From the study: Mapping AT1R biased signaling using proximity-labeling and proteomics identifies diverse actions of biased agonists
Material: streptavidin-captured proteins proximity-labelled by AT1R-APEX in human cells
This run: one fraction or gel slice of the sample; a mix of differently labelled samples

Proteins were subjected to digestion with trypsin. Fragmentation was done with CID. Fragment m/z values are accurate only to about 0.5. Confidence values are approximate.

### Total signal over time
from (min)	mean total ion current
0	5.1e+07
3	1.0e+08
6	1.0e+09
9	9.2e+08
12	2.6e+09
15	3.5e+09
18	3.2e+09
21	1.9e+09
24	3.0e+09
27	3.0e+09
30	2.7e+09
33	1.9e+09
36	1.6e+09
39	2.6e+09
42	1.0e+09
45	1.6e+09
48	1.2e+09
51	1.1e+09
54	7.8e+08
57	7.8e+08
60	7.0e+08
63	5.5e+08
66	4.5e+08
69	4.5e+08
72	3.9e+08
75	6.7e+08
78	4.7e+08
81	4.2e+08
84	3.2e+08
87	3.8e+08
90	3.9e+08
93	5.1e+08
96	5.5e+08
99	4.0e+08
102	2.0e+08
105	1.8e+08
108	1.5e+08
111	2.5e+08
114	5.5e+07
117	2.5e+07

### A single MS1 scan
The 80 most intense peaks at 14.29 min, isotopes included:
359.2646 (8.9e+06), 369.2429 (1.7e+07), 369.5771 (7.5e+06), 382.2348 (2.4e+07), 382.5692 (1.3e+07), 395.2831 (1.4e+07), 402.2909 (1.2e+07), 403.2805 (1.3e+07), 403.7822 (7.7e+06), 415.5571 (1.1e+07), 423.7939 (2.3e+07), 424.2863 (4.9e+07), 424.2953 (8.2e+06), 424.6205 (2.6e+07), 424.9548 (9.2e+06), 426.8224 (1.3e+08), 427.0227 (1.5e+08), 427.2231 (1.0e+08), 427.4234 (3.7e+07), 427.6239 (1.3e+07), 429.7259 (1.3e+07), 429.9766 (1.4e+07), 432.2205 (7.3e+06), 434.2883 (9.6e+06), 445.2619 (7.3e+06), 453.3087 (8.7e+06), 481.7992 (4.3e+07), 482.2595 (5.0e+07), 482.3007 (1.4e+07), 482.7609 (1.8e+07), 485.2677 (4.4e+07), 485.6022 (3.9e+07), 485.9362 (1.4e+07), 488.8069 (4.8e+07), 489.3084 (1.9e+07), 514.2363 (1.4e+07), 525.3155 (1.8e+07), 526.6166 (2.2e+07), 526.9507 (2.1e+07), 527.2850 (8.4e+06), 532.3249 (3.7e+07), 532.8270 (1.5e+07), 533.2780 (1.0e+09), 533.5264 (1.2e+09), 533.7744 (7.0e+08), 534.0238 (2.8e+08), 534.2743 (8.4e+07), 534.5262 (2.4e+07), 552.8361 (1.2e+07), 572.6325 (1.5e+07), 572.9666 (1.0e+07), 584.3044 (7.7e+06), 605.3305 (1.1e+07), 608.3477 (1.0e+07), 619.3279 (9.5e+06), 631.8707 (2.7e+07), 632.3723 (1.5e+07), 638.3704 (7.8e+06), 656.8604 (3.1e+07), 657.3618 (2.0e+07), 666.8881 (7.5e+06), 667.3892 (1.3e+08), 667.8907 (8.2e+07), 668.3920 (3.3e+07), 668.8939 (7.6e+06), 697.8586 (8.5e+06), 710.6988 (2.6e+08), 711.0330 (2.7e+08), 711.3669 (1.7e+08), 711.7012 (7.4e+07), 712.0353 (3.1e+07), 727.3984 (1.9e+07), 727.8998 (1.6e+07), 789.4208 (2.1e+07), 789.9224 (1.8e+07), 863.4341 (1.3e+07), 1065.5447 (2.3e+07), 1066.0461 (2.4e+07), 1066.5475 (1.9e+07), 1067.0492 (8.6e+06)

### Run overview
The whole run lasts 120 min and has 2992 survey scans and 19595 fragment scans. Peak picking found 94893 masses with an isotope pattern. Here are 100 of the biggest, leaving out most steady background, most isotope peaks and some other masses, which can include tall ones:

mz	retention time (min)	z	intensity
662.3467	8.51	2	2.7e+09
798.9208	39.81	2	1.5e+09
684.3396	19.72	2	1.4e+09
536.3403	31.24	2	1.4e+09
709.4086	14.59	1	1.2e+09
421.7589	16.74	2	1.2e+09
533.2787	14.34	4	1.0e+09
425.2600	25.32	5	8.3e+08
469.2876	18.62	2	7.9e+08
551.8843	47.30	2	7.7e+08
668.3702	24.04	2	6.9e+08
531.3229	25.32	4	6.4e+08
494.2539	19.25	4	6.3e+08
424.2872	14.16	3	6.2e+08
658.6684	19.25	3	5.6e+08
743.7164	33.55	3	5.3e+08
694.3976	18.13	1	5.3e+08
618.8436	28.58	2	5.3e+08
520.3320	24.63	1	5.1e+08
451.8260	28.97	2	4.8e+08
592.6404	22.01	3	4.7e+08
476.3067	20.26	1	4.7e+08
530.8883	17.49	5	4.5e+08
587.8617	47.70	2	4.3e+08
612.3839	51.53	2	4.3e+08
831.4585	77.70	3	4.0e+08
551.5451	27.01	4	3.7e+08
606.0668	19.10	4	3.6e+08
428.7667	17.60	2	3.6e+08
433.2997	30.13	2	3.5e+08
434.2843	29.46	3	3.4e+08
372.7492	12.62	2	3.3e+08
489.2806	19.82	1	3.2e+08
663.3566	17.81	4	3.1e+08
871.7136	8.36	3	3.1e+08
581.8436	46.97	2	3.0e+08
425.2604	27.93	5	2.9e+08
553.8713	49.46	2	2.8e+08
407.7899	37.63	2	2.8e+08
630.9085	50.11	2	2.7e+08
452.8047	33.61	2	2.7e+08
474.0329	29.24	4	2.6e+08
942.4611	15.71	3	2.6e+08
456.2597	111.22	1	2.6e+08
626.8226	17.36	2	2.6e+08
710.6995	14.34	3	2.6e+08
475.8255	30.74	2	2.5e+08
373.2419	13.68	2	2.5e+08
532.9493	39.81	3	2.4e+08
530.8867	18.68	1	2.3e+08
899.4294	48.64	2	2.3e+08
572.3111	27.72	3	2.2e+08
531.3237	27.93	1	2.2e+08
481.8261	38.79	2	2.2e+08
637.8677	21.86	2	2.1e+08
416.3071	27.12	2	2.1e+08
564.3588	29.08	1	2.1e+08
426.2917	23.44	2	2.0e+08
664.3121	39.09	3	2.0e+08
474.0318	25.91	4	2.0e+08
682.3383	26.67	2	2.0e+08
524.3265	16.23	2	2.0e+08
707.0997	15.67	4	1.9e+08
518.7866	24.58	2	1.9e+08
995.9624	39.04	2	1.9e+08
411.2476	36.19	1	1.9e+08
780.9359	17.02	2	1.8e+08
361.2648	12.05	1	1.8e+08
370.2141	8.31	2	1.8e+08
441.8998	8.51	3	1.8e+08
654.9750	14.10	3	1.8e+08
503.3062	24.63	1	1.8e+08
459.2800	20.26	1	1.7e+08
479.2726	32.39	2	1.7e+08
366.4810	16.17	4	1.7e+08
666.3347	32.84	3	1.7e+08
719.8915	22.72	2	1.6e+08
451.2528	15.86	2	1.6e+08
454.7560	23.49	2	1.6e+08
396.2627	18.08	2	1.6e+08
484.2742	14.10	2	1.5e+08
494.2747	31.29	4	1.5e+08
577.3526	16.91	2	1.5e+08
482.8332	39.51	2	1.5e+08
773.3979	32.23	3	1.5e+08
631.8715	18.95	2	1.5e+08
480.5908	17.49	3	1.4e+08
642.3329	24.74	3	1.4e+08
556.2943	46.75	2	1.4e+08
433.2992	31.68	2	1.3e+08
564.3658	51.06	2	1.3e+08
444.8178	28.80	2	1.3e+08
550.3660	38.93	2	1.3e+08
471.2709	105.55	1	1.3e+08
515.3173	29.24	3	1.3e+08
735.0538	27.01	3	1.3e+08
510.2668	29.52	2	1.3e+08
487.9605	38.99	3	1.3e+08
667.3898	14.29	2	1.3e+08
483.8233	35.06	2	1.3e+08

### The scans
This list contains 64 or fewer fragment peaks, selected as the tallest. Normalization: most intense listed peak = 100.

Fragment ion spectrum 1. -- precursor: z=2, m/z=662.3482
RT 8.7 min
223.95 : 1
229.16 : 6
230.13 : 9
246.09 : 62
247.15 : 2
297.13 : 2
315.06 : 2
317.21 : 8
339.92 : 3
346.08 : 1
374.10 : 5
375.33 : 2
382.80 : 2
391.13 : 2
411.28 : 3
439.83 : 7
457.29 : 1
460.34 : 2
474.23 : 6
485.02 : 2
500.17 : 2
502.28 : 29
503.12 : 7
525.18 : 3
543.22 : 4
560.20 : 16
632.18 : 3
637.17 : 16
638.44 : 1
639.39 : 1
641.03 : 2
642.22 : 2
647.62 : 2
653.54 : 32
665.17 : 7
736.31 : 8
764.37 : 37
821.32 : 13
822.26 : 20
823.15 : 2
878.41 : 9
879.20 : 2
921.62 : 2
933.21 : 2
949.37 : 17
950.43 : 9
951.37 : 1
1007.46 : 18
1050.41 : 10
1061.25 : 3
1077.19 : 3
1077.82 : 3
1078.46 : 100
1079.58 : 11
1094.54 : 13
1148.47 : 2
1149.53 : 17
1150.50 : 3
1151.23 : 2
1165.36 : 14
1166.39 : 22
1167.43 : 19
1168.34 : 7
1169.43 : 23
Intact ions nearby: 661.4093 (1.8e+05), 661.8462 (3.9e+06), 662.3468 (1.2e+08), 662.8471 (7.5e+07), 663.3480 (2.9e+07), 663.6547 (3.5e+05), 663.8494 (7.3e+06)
What each peak is:
m/z 246.09: y2 +AR
m/z 560.20: y6
m/z 822.26: y8 +YV
m/z 950.43: y9 +Q
m/z 1007.46: y10 +G
m/z 317.21: b1 +[+229.1629]-S
m/z 374.10: b2 +G
m/z 502.28: b3 +Q
m/z 665.17: b4 +Y
m/z 764.37: b5 +V
m/z 821.32: b6 +G
m/z 878.41: b7 +G
m/z 949.37: b8 +A
m/z 1078.46: b9 +E
m/z 1149.53: b10 +A
m/z 229.16: y2-NH3
m/z 543.22: y6-NH3
m/z 474.23: a3
m/z 653.54: precursor-H2O++
m/z 823.15: y8 M+1
m/z 951.37: y9 M+1
m/z 1079.58: b9 M+1
m/z 1150.50: b10 M+1
Best candidate: [+229.1629]-SGQYVGGAEAR 99%

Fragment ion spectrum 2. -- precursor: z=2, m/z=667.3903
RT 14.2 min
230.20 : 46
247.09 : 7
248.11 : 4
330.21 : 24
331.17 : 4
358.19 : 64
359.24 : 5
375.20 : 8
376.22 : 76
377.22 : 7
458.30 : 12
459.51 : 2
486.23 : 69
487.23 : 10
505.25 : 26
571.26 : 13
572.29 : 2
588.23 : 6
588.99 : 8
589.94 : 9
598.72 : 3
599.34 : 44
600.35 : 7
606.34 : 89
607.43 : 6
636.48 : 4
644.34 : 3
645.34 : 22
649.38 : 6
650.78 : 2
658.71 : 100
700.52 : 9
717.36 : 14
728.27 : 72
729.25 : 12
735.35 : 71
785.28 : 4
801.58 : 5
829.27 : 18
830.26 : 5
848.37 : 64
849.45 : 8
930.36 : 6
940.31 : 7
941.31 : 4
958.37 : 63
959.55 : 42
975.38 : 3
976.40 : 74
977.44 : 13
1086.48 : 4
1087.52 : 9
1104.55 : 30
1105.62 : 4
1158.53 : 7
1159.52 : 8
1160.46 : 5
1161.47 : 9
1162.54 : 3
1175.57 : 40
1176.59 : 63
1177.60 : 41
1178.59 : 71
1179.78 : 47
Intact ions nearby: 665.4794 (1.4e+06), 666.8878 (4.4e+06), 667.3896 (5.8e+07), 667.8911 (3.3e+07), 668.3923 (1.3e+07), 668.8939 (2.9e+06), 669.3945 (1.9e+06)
What each peak is:
m/z 376.22: y1 +K[+229.1629]
m/z 505.25: y2 +E
m/z 606.34: y3 +T
m/z 735.35: y4 +E
m/z 848.37: y5 +L
m/z 976.40: y6 +Q
m/z 358.19: b1 +[+229.1629]-Q
m/z 486.23: b2 +Q
m/z 599.34: b3 +L
m/z 728.27: b4 +E
m/z 829.27: b5 +T
m/z 958.37: b6 +E
m/z 588.23: y3-H2O
m/z 717.36: y4-H2O
m/z 330.21: a1
m/z 458.30: a2
m/z 571.26: a3
m/z 658.71: precursor-H2O++
m/z 377.22: y1 M+1
m/z 600.35: b3 M+1
m/z 607.43: y3 M+1
m/z 729.25: b4 M+1
m/z 830.26: b5 M+1
m/z 849.45: y5 M+1
m/z 959.55: b6 M+1
m/z 977.44: y6 M+1
Best candidate: [+229.1629]-QQLETEK[+229.1629] 99%

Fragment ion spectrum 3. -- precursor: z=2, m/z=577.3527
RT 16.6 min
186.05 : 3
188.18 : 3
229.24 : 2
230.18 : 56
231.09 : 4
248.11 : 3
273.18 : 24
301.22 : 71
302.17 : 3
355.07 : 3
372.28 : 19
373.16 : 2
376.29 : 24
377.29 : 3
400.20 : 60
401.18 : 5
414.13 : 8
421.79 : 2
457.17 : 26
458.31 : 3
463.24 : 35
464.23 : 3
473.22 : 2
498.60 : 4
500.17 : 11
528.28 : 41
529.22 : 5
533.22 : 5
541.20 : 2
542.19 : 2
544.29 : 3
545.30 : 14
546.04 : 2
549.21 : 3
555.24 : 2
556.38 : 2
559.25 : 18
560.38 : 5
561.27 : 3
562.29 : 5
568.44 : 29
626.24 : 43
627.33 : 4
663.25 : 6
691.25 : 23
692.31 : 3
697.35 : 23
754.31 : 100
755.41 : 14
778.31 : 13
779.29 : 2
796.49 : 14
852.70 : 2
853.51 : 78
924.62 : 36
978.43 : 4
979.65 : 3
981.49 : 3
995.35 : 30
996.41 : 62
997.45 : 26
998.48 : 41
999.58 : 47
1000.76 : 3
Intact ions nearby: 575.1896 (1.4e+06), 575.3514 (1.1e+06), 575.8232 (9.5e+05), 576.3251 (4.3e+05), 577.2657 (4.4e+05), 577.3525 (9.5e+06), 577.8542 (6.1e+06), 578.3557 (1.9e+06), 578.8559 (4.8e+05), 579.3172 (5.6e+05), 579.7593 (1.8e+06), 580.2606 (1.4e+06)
What each peak is:
m/z 376.29: y1 +K[+229.1629]
m/z 463.24: y2 +S
m/z 626.24: y3 +Y
m/z 697.35: y4 +A
m/z 754.31: y5 +G
m/z 853.51: y6 +V
m/z 301.22: b1 +[+229.1629]-A
m/z 400.20: b2 +V
m/z 457.17: b3 +G
m/z 528.28: b4 +A
m/z 691.25: b5 +Y
m/z 778.31: b6 +S
m/z 273.18: a1
m/z 372.28: a2
m/z 568.44: precursor-H2O++
m/z 377.29: y1 M+1
m/z 401.18: b2 M+1
m/z 458.31: b3 M+1
m/z 464.23: y2 M+1
m/z 529.22: b4 M+1
m/z 627.33: y3 M+1
m/z 692.31: b5 M+1
m/z 755.41: y5 M+1
m/z 779.29: b6 M+1
Best candidate: [+229.1629]-AVGAYSK[+229.1629] 99%

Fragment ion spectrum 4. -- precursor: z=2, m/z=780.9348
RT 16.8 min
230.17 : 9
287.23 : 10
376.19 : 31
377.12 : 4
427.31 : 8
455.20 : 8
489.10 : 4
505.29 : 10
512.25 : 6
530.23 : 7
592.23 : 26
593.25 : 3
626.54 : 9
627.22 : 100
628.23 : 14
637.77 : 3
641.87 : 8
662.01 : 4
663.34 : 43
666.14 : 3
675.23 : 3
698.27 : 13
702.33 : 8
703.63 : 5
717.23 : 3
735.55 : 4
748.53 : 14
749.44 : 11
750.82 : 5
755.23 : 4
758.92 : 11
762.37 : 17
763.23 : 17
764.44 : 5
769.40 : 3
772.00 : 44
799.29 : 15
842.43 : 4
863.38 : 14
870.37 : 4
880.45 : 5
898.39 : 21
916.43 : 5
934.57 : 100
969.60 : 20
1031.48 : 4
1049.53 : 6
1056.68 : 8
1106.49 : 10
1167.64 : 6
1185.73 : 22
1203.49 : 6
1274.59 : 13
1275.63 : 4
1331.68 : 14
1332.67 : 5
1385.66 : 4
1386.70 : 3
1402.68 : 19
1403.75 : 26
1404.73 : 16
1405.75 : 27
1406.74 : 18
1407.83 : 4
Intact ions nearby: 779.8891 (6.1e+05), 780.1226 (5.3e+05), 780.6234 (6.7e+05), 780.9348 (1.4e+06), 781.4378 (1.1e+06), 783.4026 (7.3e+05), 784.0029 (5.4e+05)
What each peak is:
m/z 376.19: y1 +K[+229.1629]
m/z 505.29: y2 +E
m/z 592.23: y3 +S
m/z 663.34: y4 +A
m/z 762.37: y5 +V
m/z 863.38: y6 +T
m/z 934.57: y7 +A
m/z 1049.53: y8 +D
m/z 1106.49: y9 +G
m/z 1274.59: y11 +PA
m/z 637.77: y11++
m/z 287.23: b1 +[+229.1629]-G
m/z 455.20: b3 +PA
m/z 512.25: b4 +G
m/z 627.22: b5 +D
m/z 698.27: b6 +A
m/z 799.29: b7 +T
m/z 898.39: b8 +V
m/z 916.43: y7-H2O
m/z 1031.48: y8-H2O
m/z 880.45: b8-H2O
m/z 1167.64: b11-H2O
m/z 427.31: a3
m/z 870.37: a8
m/z 772.00: precursor-H2O++
m/z 377.12: y1 M+1
m/z 593.25: y3 M+1
m/z 628.23: b5 M+1
m/z 1275.63: y11 M+1
Best candidate: [+229.1629]-GPAGDATVASEK[+229.1629] 99%

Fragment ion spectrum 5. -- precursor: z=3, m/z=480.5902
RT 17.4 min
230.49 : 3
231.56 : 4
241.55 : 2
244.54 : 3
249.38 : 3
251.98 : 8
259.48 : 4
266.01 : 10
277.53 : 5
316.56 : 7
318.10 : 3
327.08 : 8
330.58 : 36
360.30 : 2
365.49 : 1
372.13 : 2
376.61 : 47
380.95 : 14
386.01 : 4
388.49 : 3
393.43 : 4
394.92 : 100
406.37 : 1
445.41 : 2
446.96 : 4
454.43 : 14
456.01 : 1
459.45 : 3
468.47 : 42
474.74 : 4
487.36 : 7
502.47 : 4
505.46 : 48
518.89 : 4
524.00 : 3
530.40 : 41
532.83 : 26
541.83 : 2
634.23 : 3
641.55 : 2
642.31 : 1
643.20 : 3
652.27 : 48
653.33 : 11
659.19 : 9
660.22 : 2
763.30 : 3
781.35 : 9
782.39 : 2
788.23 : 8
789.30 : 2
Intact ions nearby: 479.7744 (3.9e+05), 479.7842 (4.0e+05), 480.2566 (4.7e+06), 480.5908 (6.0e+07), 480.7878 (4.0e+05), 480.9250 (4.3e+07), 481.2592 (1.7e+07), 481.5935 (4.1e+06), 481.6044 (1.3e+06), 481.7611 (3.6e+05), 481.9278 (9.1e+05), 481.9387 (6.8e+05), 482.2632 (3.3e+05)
What each peak is:
m/z 376.61: y1 +K[+229.1629]
m/z 505.46: y2 +E
m/z 652.27: y3 +F
m/z 327.08: y3++
m/z 781.35: y4 +E
m/z 393.43: b1 +[+229.1629]-Y
m/z 530.40: b2 +H
m/z 266.01: b2++
m/z 659.19: b3 +E
m/z 330.58: b3++
m/z 394.92: b4++ +E
m/z 468.47: b5++ +F
m/z 532.83: b6++ +E
m/z 487.36: y2-H2O
m/z 653.33: y3 M+1
m/z 660.22: b3 M+1
m/z 782.39: y4 M+1
Best candidate: [+229.1629]-YHEEFEK[+229.1629] 99%

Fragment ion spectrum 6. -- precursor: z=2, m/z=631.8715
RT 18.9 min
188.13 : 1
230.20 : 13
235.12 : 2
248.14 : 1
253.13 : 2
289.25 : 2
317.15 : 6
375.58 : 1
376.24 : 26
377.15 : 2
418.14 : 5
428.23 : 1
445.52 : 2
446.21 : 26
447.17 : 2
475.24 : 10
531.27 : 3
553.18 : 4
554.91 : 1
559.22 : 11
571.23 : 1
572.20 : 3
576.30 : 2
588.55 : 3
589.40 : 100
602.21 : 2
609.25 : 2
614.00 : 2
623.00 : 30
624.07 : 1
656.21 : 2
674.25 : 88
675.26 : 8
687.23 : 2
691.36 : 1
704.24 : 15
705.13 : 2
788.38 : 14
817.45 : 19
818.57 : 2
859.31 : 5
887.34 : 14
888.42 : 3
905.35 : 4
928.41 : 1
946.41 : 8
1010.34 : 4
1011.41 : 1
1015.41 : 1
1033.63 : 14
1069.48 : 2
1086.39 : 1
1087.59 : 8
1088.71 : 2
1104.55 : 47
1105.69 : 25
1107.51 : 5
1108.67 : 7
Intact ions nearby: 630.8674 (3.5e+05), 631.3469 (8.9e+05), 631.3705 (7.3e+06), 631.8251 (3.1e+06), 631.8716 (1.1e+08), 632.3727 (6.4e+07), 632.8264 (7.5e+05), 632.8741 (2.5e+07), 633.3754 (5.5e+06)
What each peak is:
m/z 376.24: y1 +K[+229.1629]
m/z 475.24: y2 +V
m/z 589.40: y3 +N
m/z 704.24: y4 +D
m/z 817.45: y5 +I
m/z 946.41: y6 +E
m/z 317.15: b1 +[+229.1629]-S
m/z 446.21: b2 +E
m/z 559.22: b3 +I
m/z 674.25: b4 +D
m/z 788.38: b5 +N
m/z 887.34: b6 +V
m/z 572.20: y3-NH3
m/z 289.25: a1
m/z 418.14: a2
m/z 531.27: a3
m/z 859.31: a6
m/z 623.00: precursor-H2O++
m/z 377.15: y1 M+1
m/z 447.17: b2 M+1
m/z 675.26: b4 M+1
m/z 705.13: y4 M+1
m/z 818.57: y5 M+1
m/z 888.42: b6 M+1
Best candidate: [+229.1629]-SEIDNVK[+229.1629] 99%

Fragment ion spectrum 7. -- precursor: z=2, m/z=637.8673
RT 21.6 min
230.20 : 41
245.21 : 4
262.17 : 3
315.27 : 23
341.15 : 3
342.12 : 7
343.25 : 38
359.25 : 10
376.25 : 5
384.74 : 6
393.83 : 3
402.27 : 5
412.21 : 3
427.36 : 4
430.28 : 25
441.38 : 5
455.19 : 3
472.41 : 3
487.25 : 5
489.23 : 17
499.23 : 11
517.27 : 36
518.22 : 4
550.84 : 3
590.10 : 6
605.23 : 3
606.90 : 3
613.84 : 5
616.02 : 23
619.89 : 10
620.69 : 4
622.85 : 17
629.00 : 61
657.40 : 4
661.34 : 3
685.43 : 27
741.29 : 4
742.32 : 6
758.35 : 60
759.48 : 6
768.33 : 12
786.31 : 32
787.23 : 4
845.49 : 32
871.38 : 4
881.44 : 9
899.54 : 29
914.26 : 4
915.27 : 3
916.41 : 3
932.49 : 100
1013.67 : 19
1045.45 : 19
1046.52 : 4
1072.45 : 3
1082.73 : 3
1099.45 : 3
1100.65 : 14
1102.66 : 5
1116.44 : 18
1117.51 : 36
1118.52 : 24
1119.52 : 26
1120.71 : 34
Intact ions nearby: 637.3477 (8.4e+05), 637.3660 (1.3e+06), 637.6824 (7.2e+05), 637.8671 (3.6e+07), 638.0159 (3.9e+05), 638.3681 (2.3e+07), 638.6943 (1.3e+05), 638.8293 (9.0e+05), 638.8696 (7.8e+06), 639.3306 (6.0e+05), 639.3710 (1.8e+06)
What each peak is:
m/z 262.17: y2 +SR
m/z 376.25: y3 +N
m/z 489.23: y4 +L
m/z 661.34: y6 +AT
m/z 758.35: y7 +P
m/z 845.49: y8 +S
m/z 932.49: y9 +S
m/z 343.25: b1 +[+229.1629]-L
m/z 430.28: b2 +S
m/z 517.27: b3 +S
m/z 685.43: b5 +PA
m/z 786.31: b6 +T
m/z 899.54: b7 +L
m/z 1013.67: b8 +N
m/z 1100.65: b9 +S
m/z 245.21: y2-NH3
m/z 359.25: y3-NH3
m/z 741.29: y7-NH3
m/z 412.21: b2-H2O
m/z 499.23: b3-H2O
m/z 881.44: b7-H2O
m/z 1082.73: b9-H2O
m/z 315.27: a1
m/z 402.27: a2
m/z 657.40: a5
m/z 629.00: precursor-H2O++
m/z 518.22: b3 M+1
m/z 759.48: y7 M+1
m/z 787.23: b6 M+1
Best candidate: [+229.1629]-LSSPATLNSR 99%

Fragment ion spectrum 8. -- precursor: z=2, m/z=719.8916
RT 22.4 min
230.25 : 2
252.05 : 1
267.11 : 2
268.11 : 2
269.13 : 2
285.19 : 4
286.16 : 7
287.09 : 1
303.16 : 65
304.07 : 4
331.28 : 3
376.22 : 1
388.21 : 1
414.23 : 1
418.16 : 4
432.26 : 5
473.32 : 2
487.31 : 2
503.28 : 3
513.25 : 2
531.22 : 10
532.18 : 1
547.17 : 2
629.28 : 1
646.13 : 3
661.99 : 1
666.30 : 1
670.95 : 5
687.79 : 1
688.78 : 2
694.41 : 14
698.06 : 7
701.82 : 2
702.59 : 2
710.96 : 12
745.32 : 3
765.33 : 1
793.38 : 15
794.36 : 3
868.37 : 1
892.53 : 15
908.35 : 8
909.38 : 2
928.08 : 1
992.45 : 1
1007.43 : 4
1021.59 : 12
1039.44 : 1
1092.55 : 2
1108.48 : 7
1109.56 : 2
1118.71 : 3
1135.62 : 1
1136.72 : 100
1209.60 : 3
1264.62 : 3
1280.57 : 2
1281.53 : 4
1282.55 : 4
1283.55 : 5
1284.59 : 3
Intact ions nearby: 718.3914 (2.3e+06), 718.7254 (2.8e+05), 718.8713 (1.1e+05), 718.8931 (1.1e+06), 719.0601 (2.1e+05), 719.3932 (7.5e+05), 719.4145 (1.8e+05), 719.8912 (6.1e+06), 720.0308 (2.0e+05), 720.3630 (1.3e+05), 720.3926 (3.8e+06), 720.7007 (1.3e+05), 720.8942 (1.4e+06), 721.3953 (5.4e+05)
What each peak is:
m/z 418.16: y3 +DQR
m/z 547.17: y4 +E
m/z 745.32: y6 +VV
m/z 908.35: y7 +Y
m/z 1007.43: y8 +V
m/z 1108.48: y9 +T
m/z 331.28: b1 +[+229.1629]-T
m/z 432.26: b2 +T
m/z 531.22: b3 +V
m/z 694.41: b4 +Y
m/z 793.38: b5 +V
m/z 892.53: b6 +V
m/z 1021.59: b7 +E
m/z 1136.72: b8 +D
m/z 1264.62: b9 +Q
m/z 285.19: y2-H2O
m/z 286.16: y2-NH3
m/z 1118.71: b8-H2O
m/z 503.28: a3
m/z 303.16: y2 or a1
m/z 710.96: precursor-H2O++
m/z 532.18: b3 M+1
m/z 794.36: b5 M+1
m/z 909.38: y7 M+1
m/z 1109.56: y9 M+1
Best candidate: [+229.1629]-TTVYVVEDQR 99%

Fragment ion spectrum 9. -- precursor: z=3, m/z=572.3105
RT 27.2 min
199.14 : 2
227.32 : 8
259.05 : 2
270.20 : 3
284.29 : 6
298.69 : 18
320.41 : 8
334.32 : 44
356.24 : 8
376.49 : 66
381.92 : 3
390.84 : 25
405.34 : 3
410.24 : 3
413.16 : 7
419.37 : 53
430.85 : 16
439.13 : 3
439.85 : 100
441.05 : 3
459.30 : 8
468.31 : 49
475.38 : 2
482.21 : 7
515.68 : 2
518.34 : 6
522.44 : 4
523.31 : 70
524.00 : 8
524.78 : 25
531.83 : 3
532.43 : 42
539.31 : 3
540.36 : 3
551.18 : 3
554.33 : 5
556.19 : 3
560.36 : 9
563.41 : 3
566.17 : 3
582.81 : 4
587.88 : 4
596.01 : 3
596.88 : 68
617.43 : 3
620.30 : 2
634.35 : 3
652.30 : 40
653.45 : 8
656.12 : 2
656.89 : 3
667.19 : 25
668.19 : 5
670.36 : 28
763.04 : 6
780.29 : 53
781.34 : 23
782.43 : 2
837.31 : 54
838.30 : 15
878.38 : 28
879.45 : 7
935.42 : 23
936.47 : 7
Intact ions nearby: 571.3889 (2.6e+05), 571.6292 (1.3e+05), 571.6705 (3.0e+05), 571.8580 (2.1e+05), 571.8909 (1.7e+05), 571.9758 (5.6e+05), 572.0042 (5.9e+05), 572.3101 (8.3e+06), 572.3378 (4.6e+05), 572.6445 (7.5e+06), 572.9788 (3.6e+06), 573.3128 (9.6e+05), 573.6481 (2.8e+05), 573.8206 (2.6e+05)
What each peak is:
m/z 523.31: y2 +FK[+229.1629]
m/z 652.30: y3 +E
m/z 781.34: y4 +E
m/z 878.38: y5 +P
m/z 439.85: y5++
m/z 935.42: y6 +G
m/z 468.31: y6++
m/z 524.78: y7++ +L
m/z 560.36: y8++ +A
m/z 617.43: y10++ +GG
m/z 482.21: b2 +[+229.1629]-DH
m/z 539.31: b3 +G
m/z 298.69: b4++ +G
m/z 667.19: b5 +A
m/z 334.32: b5++
m/z 780.29: b6 +L
m/z 390.84: b6++
m/z 837.31: b7 +G
m/z 419.37: b7++
m/z 532.43: b9++ +PE
m/z 596.88: b10++ +E
m/z 670.36: b11++ +F
m/z 634.35: y3-H2O
m/z 653.45: y3 M+1
m/z 668.19: b5 M+1
m/z 782.43: y4 M+1
m/z 838.30: b7 M+1
m/z 879.45: y5 M+1
m/z 936.47: y6 M+1
Best candidate: [+229.1629]-DHGGALGPEEFK[+229.1629] 99%

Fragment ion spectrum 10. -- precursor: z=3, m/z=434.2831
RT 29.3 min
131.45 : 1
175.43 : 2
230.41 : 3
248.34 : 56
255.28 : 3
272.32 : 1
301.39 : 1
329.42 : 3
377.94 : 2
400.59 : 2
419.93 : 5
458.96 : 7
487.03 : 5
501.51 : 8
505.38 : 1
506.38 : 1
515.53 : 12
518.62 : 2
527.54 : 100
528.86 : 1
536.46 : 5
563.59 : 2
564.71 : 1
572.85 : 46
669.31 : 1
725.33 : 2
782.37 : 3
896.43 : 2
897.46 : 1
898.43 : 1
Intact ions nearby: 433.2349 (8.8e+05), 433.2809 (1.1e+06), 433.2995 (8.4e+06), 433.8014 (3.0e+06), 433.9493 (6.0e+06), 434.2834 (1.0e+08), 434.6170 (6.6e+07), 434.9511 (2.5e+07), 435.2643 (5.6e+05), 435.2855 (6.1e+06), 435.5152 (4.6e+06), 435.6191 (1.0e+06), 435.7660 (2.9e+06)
What each peak is:
m/z 458.96: b4++
m/z 515.53: b5++ +I
m/z 255.28: y2-NH3
Best candidate: [+229.1629]-ELK[+229.1629]SIPR 45% or [+229.1629]-EIK[+229.1629]SLPR 45%

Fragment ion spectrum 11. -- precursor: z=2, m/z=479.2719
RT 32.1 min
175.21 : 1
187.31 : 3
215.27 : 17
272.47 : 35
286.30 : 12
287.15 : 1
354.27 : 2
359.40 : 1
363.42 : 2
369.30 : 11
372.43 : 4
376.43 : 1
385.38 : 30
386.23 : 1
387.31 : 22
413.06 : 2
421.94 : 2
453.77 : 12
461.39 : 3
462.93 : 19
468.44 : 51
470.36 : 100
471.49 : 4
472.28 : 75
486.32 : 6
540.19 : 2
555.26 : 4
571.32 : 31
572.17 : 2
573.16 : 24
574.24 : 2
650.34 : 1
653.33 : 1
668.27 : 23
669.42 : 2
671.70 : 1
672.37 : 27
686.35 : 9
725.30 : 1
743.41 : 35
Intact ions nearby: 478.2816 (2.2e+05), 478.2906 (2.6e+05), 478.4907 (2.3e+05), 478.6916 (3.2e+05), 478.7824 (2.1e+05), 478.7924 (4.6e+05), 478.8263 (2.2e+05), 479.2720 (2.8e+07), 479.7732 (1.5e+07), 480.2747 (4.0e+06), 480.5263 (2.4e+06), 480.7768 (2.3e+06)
What each peak is:
m/z 387.31: y3 +DPR
m/z 486.32: y4 +V
m/z 573.16: y5 +S
m/z 743.41: y7 +GI
m/z 372.43: y7++
m/z 215.27: b2 +TI
m/z 385.38: b4 +GI
m/z 472.28: b5 +S
m/z 571.32: b6 +V
m/z 369.30: y3-H2O
m/z 555.26: y5-H2O
m/z 363.42: y7-H2O++
m/z 187.31: a2
m/z 272.47: y2 or b3
m/z 668.27: b7-H2O or y6-H2O
m/z 686.35: y6 or b7
m/z 470.36: precursor-H2O++
m/z 386.23: b4 M+1
m/z 572.17: b6 M+1
m/z 574.24: y5 M+1
Best candidate: TIGISVDPR 99%

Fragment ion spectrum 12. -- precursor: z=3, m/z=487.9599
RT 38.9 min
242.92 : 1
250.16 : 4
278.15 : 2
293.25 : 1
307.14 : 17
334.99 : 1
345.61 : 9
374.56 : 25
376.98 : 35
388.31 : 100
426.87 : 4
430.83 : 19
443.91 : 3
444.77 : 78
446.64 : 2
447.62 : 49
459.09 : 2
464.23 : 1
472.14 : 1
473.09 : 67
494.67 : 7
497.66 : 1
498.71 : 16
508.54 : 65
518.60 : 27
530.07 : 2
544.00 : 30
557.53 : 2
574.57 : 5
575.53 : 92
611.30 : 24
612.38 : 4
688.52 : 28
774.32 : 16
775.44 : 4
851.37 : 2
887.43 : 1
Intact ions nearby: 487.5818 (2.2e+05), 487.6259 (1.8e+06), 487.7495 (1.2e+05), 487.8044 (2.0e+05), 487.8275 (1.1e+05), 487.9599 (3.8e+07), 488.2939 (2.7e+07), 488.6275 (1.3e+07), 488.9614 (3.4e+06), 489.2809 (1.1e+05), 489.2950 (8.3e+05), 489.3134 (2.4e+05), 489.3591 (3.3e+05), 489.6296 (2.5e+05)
What each peak is:
m/z 447.62: y2 +AK[+229.1629]
m/z 518.60: y3 +A
m/z 575.53: y4 +G
m/z 688.52: y5 +L
m/z 611.30: b3 +[+229.1629]-MHL
m/z 774.32: b4 +Y
m/z 473.09: b6++ +LG
m/z 508.54: b7++ +A
m/z 544.00: b8++ +A
m/z 612.38: b3 M+1
m/z 775.44: b4 M+1
Best candidate: [+229.1629]-MHLYLGAAK[+229.1629] 99%

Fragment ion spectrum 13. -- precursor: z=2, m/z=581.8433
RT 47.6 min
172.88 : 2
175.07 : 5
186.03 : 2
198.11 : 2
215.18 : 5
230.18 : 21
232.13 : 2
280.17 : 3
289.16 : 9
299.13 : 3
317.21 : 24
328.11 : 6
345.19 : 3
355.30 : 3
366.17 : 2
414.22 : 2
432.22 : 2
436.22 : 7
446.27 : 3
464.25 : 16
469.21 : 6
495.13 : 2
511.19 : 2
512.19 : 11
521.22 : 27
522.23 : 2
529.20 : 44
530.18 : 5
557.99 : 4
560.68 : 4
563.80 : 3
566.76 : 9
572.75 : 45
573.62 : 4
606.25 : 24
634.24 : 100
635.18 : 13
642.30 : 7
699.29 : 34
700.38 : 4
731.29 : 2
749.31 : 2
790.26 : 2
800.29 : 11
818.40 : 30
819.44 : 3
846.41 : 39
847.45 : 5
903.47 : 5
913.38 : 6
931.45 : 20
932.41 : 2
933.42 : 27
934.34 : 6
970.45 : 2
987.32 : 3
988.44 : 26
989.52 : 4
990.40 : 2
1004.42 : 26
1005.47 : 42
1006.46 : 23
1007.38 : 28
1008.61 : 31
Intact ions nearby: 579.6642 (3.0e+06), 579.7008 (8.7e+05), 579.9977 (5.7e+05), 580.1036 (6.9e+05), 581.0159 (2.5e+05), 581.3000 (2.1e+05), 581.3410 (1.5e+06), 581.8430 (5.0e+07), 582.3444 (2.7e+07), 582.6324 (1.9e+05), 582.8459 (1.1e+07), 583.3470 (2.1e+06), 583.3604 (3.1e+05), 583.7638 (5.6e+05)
What each peak is:
m/z 175.07: y1 +R
m/z 232.13: y2 +G
m/z 345.19: y3 +I
m/z 432.22: y4 +S
m/z 529.20: y5 +P
m/z 642.30: y6 +L
m/z 699.29: y7 +G
m/z 846.41: y8 +F
m/z 317.21: b1 +[+229.1629]-S
m/z 464.25: b2 +F
m/z 521.22: b3 +G
m/z 634.24: b4 +L
m/z 731.29: b5 +P
m/z 818.40: b6 +S
m/z 931.45: b7 +I
m/z 988.44: b8 +G
m/z 328.11: y3-NH3
m/z 414.22: y4-H2O
m/z 511.19: y5-H2O
m/z 512.19: y5-NH3
m/z 446.27: b2-H2O
m/z 800.29: b6-H2O
m/z 913.38: b7-H2O
m/z 970.45: b8-H2O
m/z 289.16: a1
m/z 436.22: a2
m/z 903.47: a7
m/z 572.75: precursor-H2O++
m/z 522.23: b3 M+1
m/z 530.18: y5 M+1
m/z 635.18: b4 M+1
m/z 700.38: y7 M+1
m/z 819.44: b6 M+1
m/z 847.45: y8 M+1
m/z 932.41: b7 M+1
m/z 989.52: b8 M+1
Best candidate: [+229.1629]-SFGLPSIGR 99%

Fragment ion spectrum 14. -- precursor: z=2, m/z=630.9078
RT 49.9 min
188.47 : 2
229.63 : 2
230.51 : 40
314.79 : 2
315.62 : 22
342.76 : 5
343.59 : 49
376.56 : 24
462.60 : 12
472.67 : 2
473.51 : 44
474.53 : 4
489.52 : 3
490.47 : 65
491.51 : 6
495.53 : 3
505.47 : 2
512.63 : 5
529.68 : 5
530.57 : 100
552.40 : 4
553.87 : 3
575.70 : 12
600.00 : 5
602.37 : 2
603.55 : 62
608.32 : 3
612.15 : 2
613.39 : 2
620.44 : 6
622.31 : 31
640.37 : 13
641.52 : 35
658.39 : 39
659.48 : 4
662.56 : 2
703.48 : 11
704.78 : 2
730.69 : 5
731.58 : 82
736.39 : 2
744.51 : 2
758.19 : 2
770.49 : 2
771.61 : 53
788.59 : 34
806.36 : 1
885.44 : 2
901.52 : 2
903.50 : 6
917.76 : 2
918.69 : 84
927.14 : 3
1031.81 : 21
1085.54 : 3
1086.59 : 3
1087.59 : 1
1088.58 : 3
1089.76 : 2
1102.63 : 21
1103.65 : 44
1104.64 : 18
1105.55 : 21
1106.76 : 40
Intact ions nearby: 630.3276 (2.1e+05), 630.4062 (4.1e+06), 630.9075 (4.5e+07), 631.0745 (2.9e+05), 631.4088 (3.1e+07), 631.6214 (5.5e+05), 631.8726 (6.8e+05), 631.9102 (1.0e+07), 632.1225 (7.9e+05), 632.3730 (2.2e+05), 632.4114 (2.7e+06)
What each peak is:
m/z 376.56: y1 +K[+229.1629]
m/z 473.51: y2 +P
m/z 530.57: y3 +G
m/z 658.39: y4 +Q
m/z 771.61: y5 +L
m/z 918.69: y6 +F
m/z 490.47: b2 +[+229.1629]-LF
m/z 603.55: b3 +L
m/z 731.58: b4 +Q
m/z 788.59: b5 +G
m/z 641.52: y4-NH3
m/z 462.60: a2
m/z 575.70: a3
m/z 622.31: precursor-H2O++
m/z 474.53: y2 M+1
m/z 491.51: b2 M+1
m/z 659.48: y4 M+1
Best candidate: [+229.1629]-LFLQGPK[+229.1629] 99%

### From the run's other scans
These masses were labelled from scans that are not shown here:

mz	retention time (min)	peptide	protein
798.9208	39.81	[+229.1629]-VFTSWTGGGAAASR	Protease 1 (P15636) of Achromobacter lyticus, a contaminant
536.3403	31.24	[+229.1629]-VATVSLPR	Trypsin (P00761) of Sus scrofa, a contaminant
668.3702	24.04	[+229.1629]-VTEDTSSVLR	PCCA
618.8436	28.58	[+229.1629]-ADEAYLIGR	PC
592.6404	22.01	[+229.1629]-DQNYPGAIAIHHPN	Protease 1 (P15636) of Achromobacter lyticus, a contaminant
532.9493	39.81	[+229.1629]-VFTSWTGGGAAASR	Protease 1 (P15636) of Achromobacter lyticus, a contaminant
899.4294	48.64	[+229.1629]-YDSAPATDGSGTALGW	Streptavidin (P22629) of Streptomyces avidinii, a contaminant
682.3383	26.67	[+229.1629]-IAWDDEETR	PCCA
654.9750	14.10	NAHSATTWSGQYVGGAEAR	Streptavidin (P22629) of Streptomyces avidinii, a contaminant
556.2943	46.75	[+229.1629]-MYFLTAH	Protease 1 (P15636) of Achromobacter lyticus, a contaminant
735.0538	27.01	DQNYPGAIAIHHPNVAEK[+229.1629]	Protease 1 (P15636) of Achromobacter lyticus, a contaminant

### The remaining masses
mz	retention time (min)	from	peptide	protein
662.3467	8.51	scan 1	[+229.1629]-SGQYVGGAEAR	Streptavidin (P22629) of Streptomyces avidinii, a contaminant
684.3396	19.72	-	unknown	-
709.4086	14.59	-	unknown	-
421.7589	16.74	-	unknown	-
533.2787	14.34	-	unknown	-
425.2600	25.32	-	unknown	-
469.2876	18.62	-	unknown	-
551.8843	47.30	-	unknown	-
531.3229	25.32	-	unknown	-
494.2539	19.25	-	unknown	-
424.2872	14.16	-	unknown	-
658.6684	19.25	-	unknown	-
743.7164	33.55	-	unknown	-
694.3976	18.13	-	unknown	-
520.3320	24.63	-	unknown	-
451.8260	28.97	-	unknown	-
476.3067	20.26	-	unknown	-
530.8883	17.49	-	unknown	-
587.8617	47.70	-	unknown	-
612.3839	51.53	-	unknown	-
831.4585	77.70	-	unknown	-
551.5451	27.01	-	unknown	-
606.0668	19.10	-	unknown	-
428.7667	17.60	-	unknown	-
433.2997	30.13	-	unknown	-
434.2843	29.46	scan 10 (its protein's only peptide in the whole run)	[+229.1629]-ELK[+229.1629]SIPR (I or L uncertain)	PIK3C2G (or a close relative) (rests on one peptide)
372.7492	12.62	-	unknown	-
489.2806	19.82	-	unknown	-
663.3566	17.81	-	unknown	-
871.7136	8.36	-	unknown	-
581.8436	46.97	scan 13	[+229.1629]-SFGLPSIGR	PCCA
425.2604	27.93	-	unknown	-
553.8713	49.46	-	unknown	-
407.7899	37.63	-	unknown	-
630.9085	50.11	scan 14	[+229.1629]-LFLQGPK[+229.1629]	PC
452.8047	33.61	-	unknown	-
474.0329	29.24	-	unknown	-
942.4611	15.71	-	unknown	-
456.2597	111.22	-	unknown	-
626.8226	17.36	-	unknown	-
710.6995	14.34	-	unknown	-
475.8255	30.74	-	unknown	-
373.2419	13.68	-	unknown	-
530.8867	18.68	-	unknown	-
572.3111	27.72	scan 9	[+229.1629]-DHGGALGPEEFK[+229.1629]	ACTN4
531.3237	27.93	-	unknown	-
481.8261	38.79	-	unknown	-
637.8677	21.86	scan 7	[+229.1629]-LSSPATLNSR	Trypsin (P00761) of Sus scrofa, a contaminant
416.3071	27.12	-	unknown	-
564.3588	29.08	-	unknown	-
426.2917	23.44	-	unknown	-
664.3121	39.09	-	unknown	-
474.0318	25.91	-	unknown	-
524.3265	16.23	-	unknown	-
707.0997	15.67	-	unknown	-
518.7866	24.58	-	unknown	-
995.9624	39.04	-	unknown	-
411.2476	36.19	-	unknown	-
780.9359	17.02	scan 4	[+229.1629]-GPAGDATVASEK[+229.1629]	SLC1A5
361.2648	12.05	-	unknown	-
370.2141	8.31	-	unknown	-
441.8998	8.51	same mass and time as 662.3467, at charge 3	[+229.1629]-SGQYVGGAEAR	Streptavidin (P22629) of Streptomyces avidinii, a contaminant
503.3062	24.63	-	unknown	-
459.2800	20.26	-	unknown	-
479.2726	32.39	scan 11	TIGISVDPR	RPL13
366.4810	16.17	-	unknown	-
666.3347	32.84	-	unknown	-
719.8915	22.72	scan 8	[+229.1629]-TTVYVVEDQR	CYSTM1
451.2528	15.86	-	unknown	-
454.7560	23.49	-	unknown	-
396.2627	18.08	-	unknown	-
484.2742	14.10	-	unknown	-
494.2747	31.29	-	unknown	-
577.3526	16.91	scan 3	[+229.1629]-AVGAYSK[+229.1629]	Protease 1 (P15636) of Achromobacter lyticus, a contaminant
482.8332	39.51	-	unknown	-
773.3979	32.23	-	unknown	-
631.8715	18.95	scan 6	[+229.1629]-SEIDNVK[+229.1629]	KRT1 (or a close relative), a contaminant
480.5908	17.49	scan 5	[+229.1629]-YHEEFEK[+229.1629]	LASP1
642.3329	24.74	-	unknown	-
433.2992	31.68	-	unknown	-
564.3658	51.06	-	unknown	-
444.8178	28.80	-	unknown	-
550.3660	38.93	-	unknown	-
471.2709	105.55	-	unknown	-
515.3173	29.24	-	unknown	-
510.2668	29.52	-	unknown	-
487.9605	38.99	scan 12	[+229.1629]-MHLYLGAAK[+229.1629]	ACACA (or a close relative)
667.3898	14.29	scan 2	[+229.1629]-QQLETEK[+229.1629]	EZR
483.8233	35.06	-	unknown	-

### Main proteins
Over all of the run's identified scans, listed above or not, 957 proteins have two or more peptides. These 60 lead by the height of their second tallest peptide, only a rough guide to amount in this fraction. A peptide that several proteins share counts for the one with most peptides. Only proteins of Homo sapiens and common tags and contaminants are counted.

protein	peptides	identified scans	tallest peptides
Protease 1 (P15636, Achromobacter lyticus), a common contaminant	35	88	1.5e+09 4.7e+08 1.5e+08
Propionyl-CoA carboxylase alpha chain, mitochondrial (PCCA, P05165)	57	90	6.9e+08 3.0e+08 2.0e+08
Pyruvate carboxylase, mitochondrial (PC, P11498)	78	112	5.3e+08 2.7e+08 2.3e+08
Streptavidin (P22629, Streptomyces avidinii), a common contaminant	25	54	2.7e+09 2.3e+08 1.8e+08
Trypsin (P00761, Sus scrofa), a common contaminant	18	32	1.4e+09 2.1e+08 2.8e+07
Src substrate cortactin (CTTN, Q14247)	14	16	1.2e+08 1.2e+08 6.2e+07
Alpha-actinin-4 (ACTN4, O43707)	52	71	2.2e+08 1.1e+08 1.0e+08
Insulin receptor substrate 4 (IRS4, O14654)	37	54	2.2e+08 1.0e+08 9.8e+07
Actin, cytoplasmic 2 (ACTG1, P63261)	24	32	2.8e+08 1.0e+08 7.5e+07
Ezrin (EZR, P15311)	16	17	1.3e+08 1.0e+08 6.5e+07
Acetyl-CoA carboxylase 1 (ACACA, Q13085)	98	121	1.3e+08 7.9e+07 6.6e+07
Hepatocyte growth factor-regulated tyrosine kinase substrate (HGS, O14964)	13	13	7.7e+07 7.2e+07 1.5e+07
Lipolysis-stimulated lipoprotein receptor (LSR, Q86X29)	14	16	9.4e+07 7.1e+07 3.3e+07
LIM and SH3 domain protein 1 (LASP1, Q14847)	11	14	1.4e+08 6.3e+07 2.8e+07
Sodium/potassium-transporting ATPase subunit alpha-1 (ATP1A1, P05023)	26	28	1.2e+08 6.1e+07 3.1e+07
Keratin, type II cytoskeletal 1 (KRT1, P04264), a common contaminant	42	58	1.5e+08 5.3e+07 4.6e+07
Band 4.1-like protein 2 (EPB41L2, O43491)	20	20	5.9e+07 5.2e+07 3.8e+07
Pyruvate kinase PKM (PKM, P14618)	10	11	5.1e+07 5.0e+07 1.4e+07
Neutral amino acid transporter B(0) (SLC1A5, Q15758)	15	16	1.8e+08 4.9e+07 2.3e+07
Clathrin heavy chain 1 (CLTC, Q00610)	46	49	1.1e+08 4.8e+07 4.1e+07
Heat shock protein HSP 90-alpha (HSP90AA1, P07900)	15	15	5.2e+07 4.5e+07 3.7e+07
Tubulin alpha-1B chain (TUBA1B, P68363) (or a close relative)	19	20	8.7e+07 4.4e+07 5.8e+06
Band 4.1-like protein 3 (EPB41L3, Q9Y2J2)	15	18	6.3e+07 4.0e+07 2.2e+07
Catenin beta-1 (CTNNB1, P35222)	33	35	5.7e+07 3.9e+07 2.6e+07
Catenin delta-1 (CTNND1, O60716)	27	29	6.5e+07 3.8e+07 2.5e+07
Ephrin-B1 (EFNB1, P98172)	6	6	5.3e+07 3.7e+07 7.7e+06
Filamin-A (FLNA, P21333)	58	61	5.5e+07 3.4e+07 2.6e+07
Afadin (AFDN, P55196)	25	27	4.3e+07 3.4e+07 2.1e+07
Keratin, type I cytoskeletal 9 (KRT9, P35527), a common contaminant	16	21	5.1e+07 3.3e+07 3.3e+07
Poly(rC)-binding protein 2 (PCBP2, Q15366)	11	11	5.8e+07 3.3e+07 2.9e+07
Occludin (OCLN, Q16625)	7	9	5.1e+07 3.1e+07 1.9e+07
Keratin, type I cytoskeletal 10 (KRT10, P13645), a common contaminant	18	20	2.2e+08 2.8e+07 2.5e+07
Monocarboxylate transporter 1 (SLC16A1, P53985)	10	13	5.0e+07 2.8e+07 2.8e+07
Annexin A11 (ANXA11, P50995)	6	6	5.6e+07 2.6e+07 1.9e+07
Keratin, type II cytoskeletal 5 (KRT5, P13647), a common contaminant	11	11	3.7e+07 2.4e+07 1.8e+07
Keratin, type I cytoskeletal 19 (KRT19, P08727)	8	8	2.4e+07 2.4e+07 1.3e+07
Peroxiredoxin-1 (PRDX1, Q06830)	6	6	8.6e+07 2.3e+07 2.2e+06
Peripheral plasma membrane protein CASK (CASK, O14936)	12	12	2.4e+07 2.2e+07 2.2e+07
Heat shock protein HSP 90-beta (HSP90AB1, P08238)	5	5	3.6e+07 2.2e+07 1.3e+07
Histone H3.3 (H3-3A, P84243) (or a close relative)	2	2	4.5e+07 2.2e+07
Heat shock 70 kDa protein 1A (HSPA1A, P0DMV8)	14	15	1.1e+08 2.1e+07 1.8e+07
Programmed cell death 6-interacting protein (PDCD6IP, Q8WUM4)	10	11	2.4e+07 2.1e+07 2.0e+07
Fructose-bisphosphate aldolase A (ALDOA, P04075)	6	6	5.3e+07 2.1e+07 9.8e+06
Clathrin light chain A (CLTA, P09496)	5	5	2.6e+07 2.1e+07 2.0e+07
Ras-related protein Ral-A (RALA, P11233)	4	5	3.2e+07 2.1e+07 6.5e+06
Beta-arrestin-2 (ARRB2, P32121)	3	3	2.8e+07 2.1e+07 1.7e+06
Junction plakoglobin (JUP, P14923)	25	33	5.1e+07 2.0e+07 1.8e+07
Ras GTPase-activating-like protein IQGAP1 (IQGAP1, P46940)	33	35	2.2e+07 1.9e+07 1.1e+07
Keratin, type II cytoskeletal 2 epidermal (KRT2, P35908), a common contaminant	18	22	4.3e+07 1.9e+07 1.3e+07
Peptidyl-prolyl cis-trans isomerase FKBP4 (FKBP4, Q02790)	11	11	4.5e+07 1.9e+07 9.1e+06
Eukaryotic translation initiation factor 4B (EIF4B, P23588)	7	7	2.6e+07 1.9e+07 8.5e+06
Biotin--protein ligase (HLCS, P50747)	17	18	4.5e+07 1.8e+07 6.7e+06
ATP-dependent RNA helicase DDX3X (DDX3X, O00571)	12	13	2.7e+07 1.8e+07 5.5e+06
Tyrosine-protein kinase Yes (YES1, P07947)	5	6	2.8e+07 1.8e+07 1.6e+06
Peroxiredoxin-2 (PRDX2, P32119)	4	4	6.5e+07 1.8e+07 1.5e+07
Guanine nucleotide-binding protein G(i) subunit alpha-3 (GNAI3, P08754)	11	13	1.8e+07 1.7e+07 5.7e+06
Plasma membrane calcium-transporting ATPase 1 (ATP2B1, P20020)	16	17	4.9e+07 1.6e+07 1.4e+07
Polyadenylate-binding protein 1 (PABPC1, P11940) (or a close relative)	10	11	1.6e+07 1.6e+07 1.4e+07
Desmoglein-2 (DSG2, Q14126)	10	10	2.1e+07 1.6e+07 1.4e+07
L-lactate dehydrogenase B chain (LDHB, P07195)	4	6	4.5e+07 1.6e+07 1.2e+07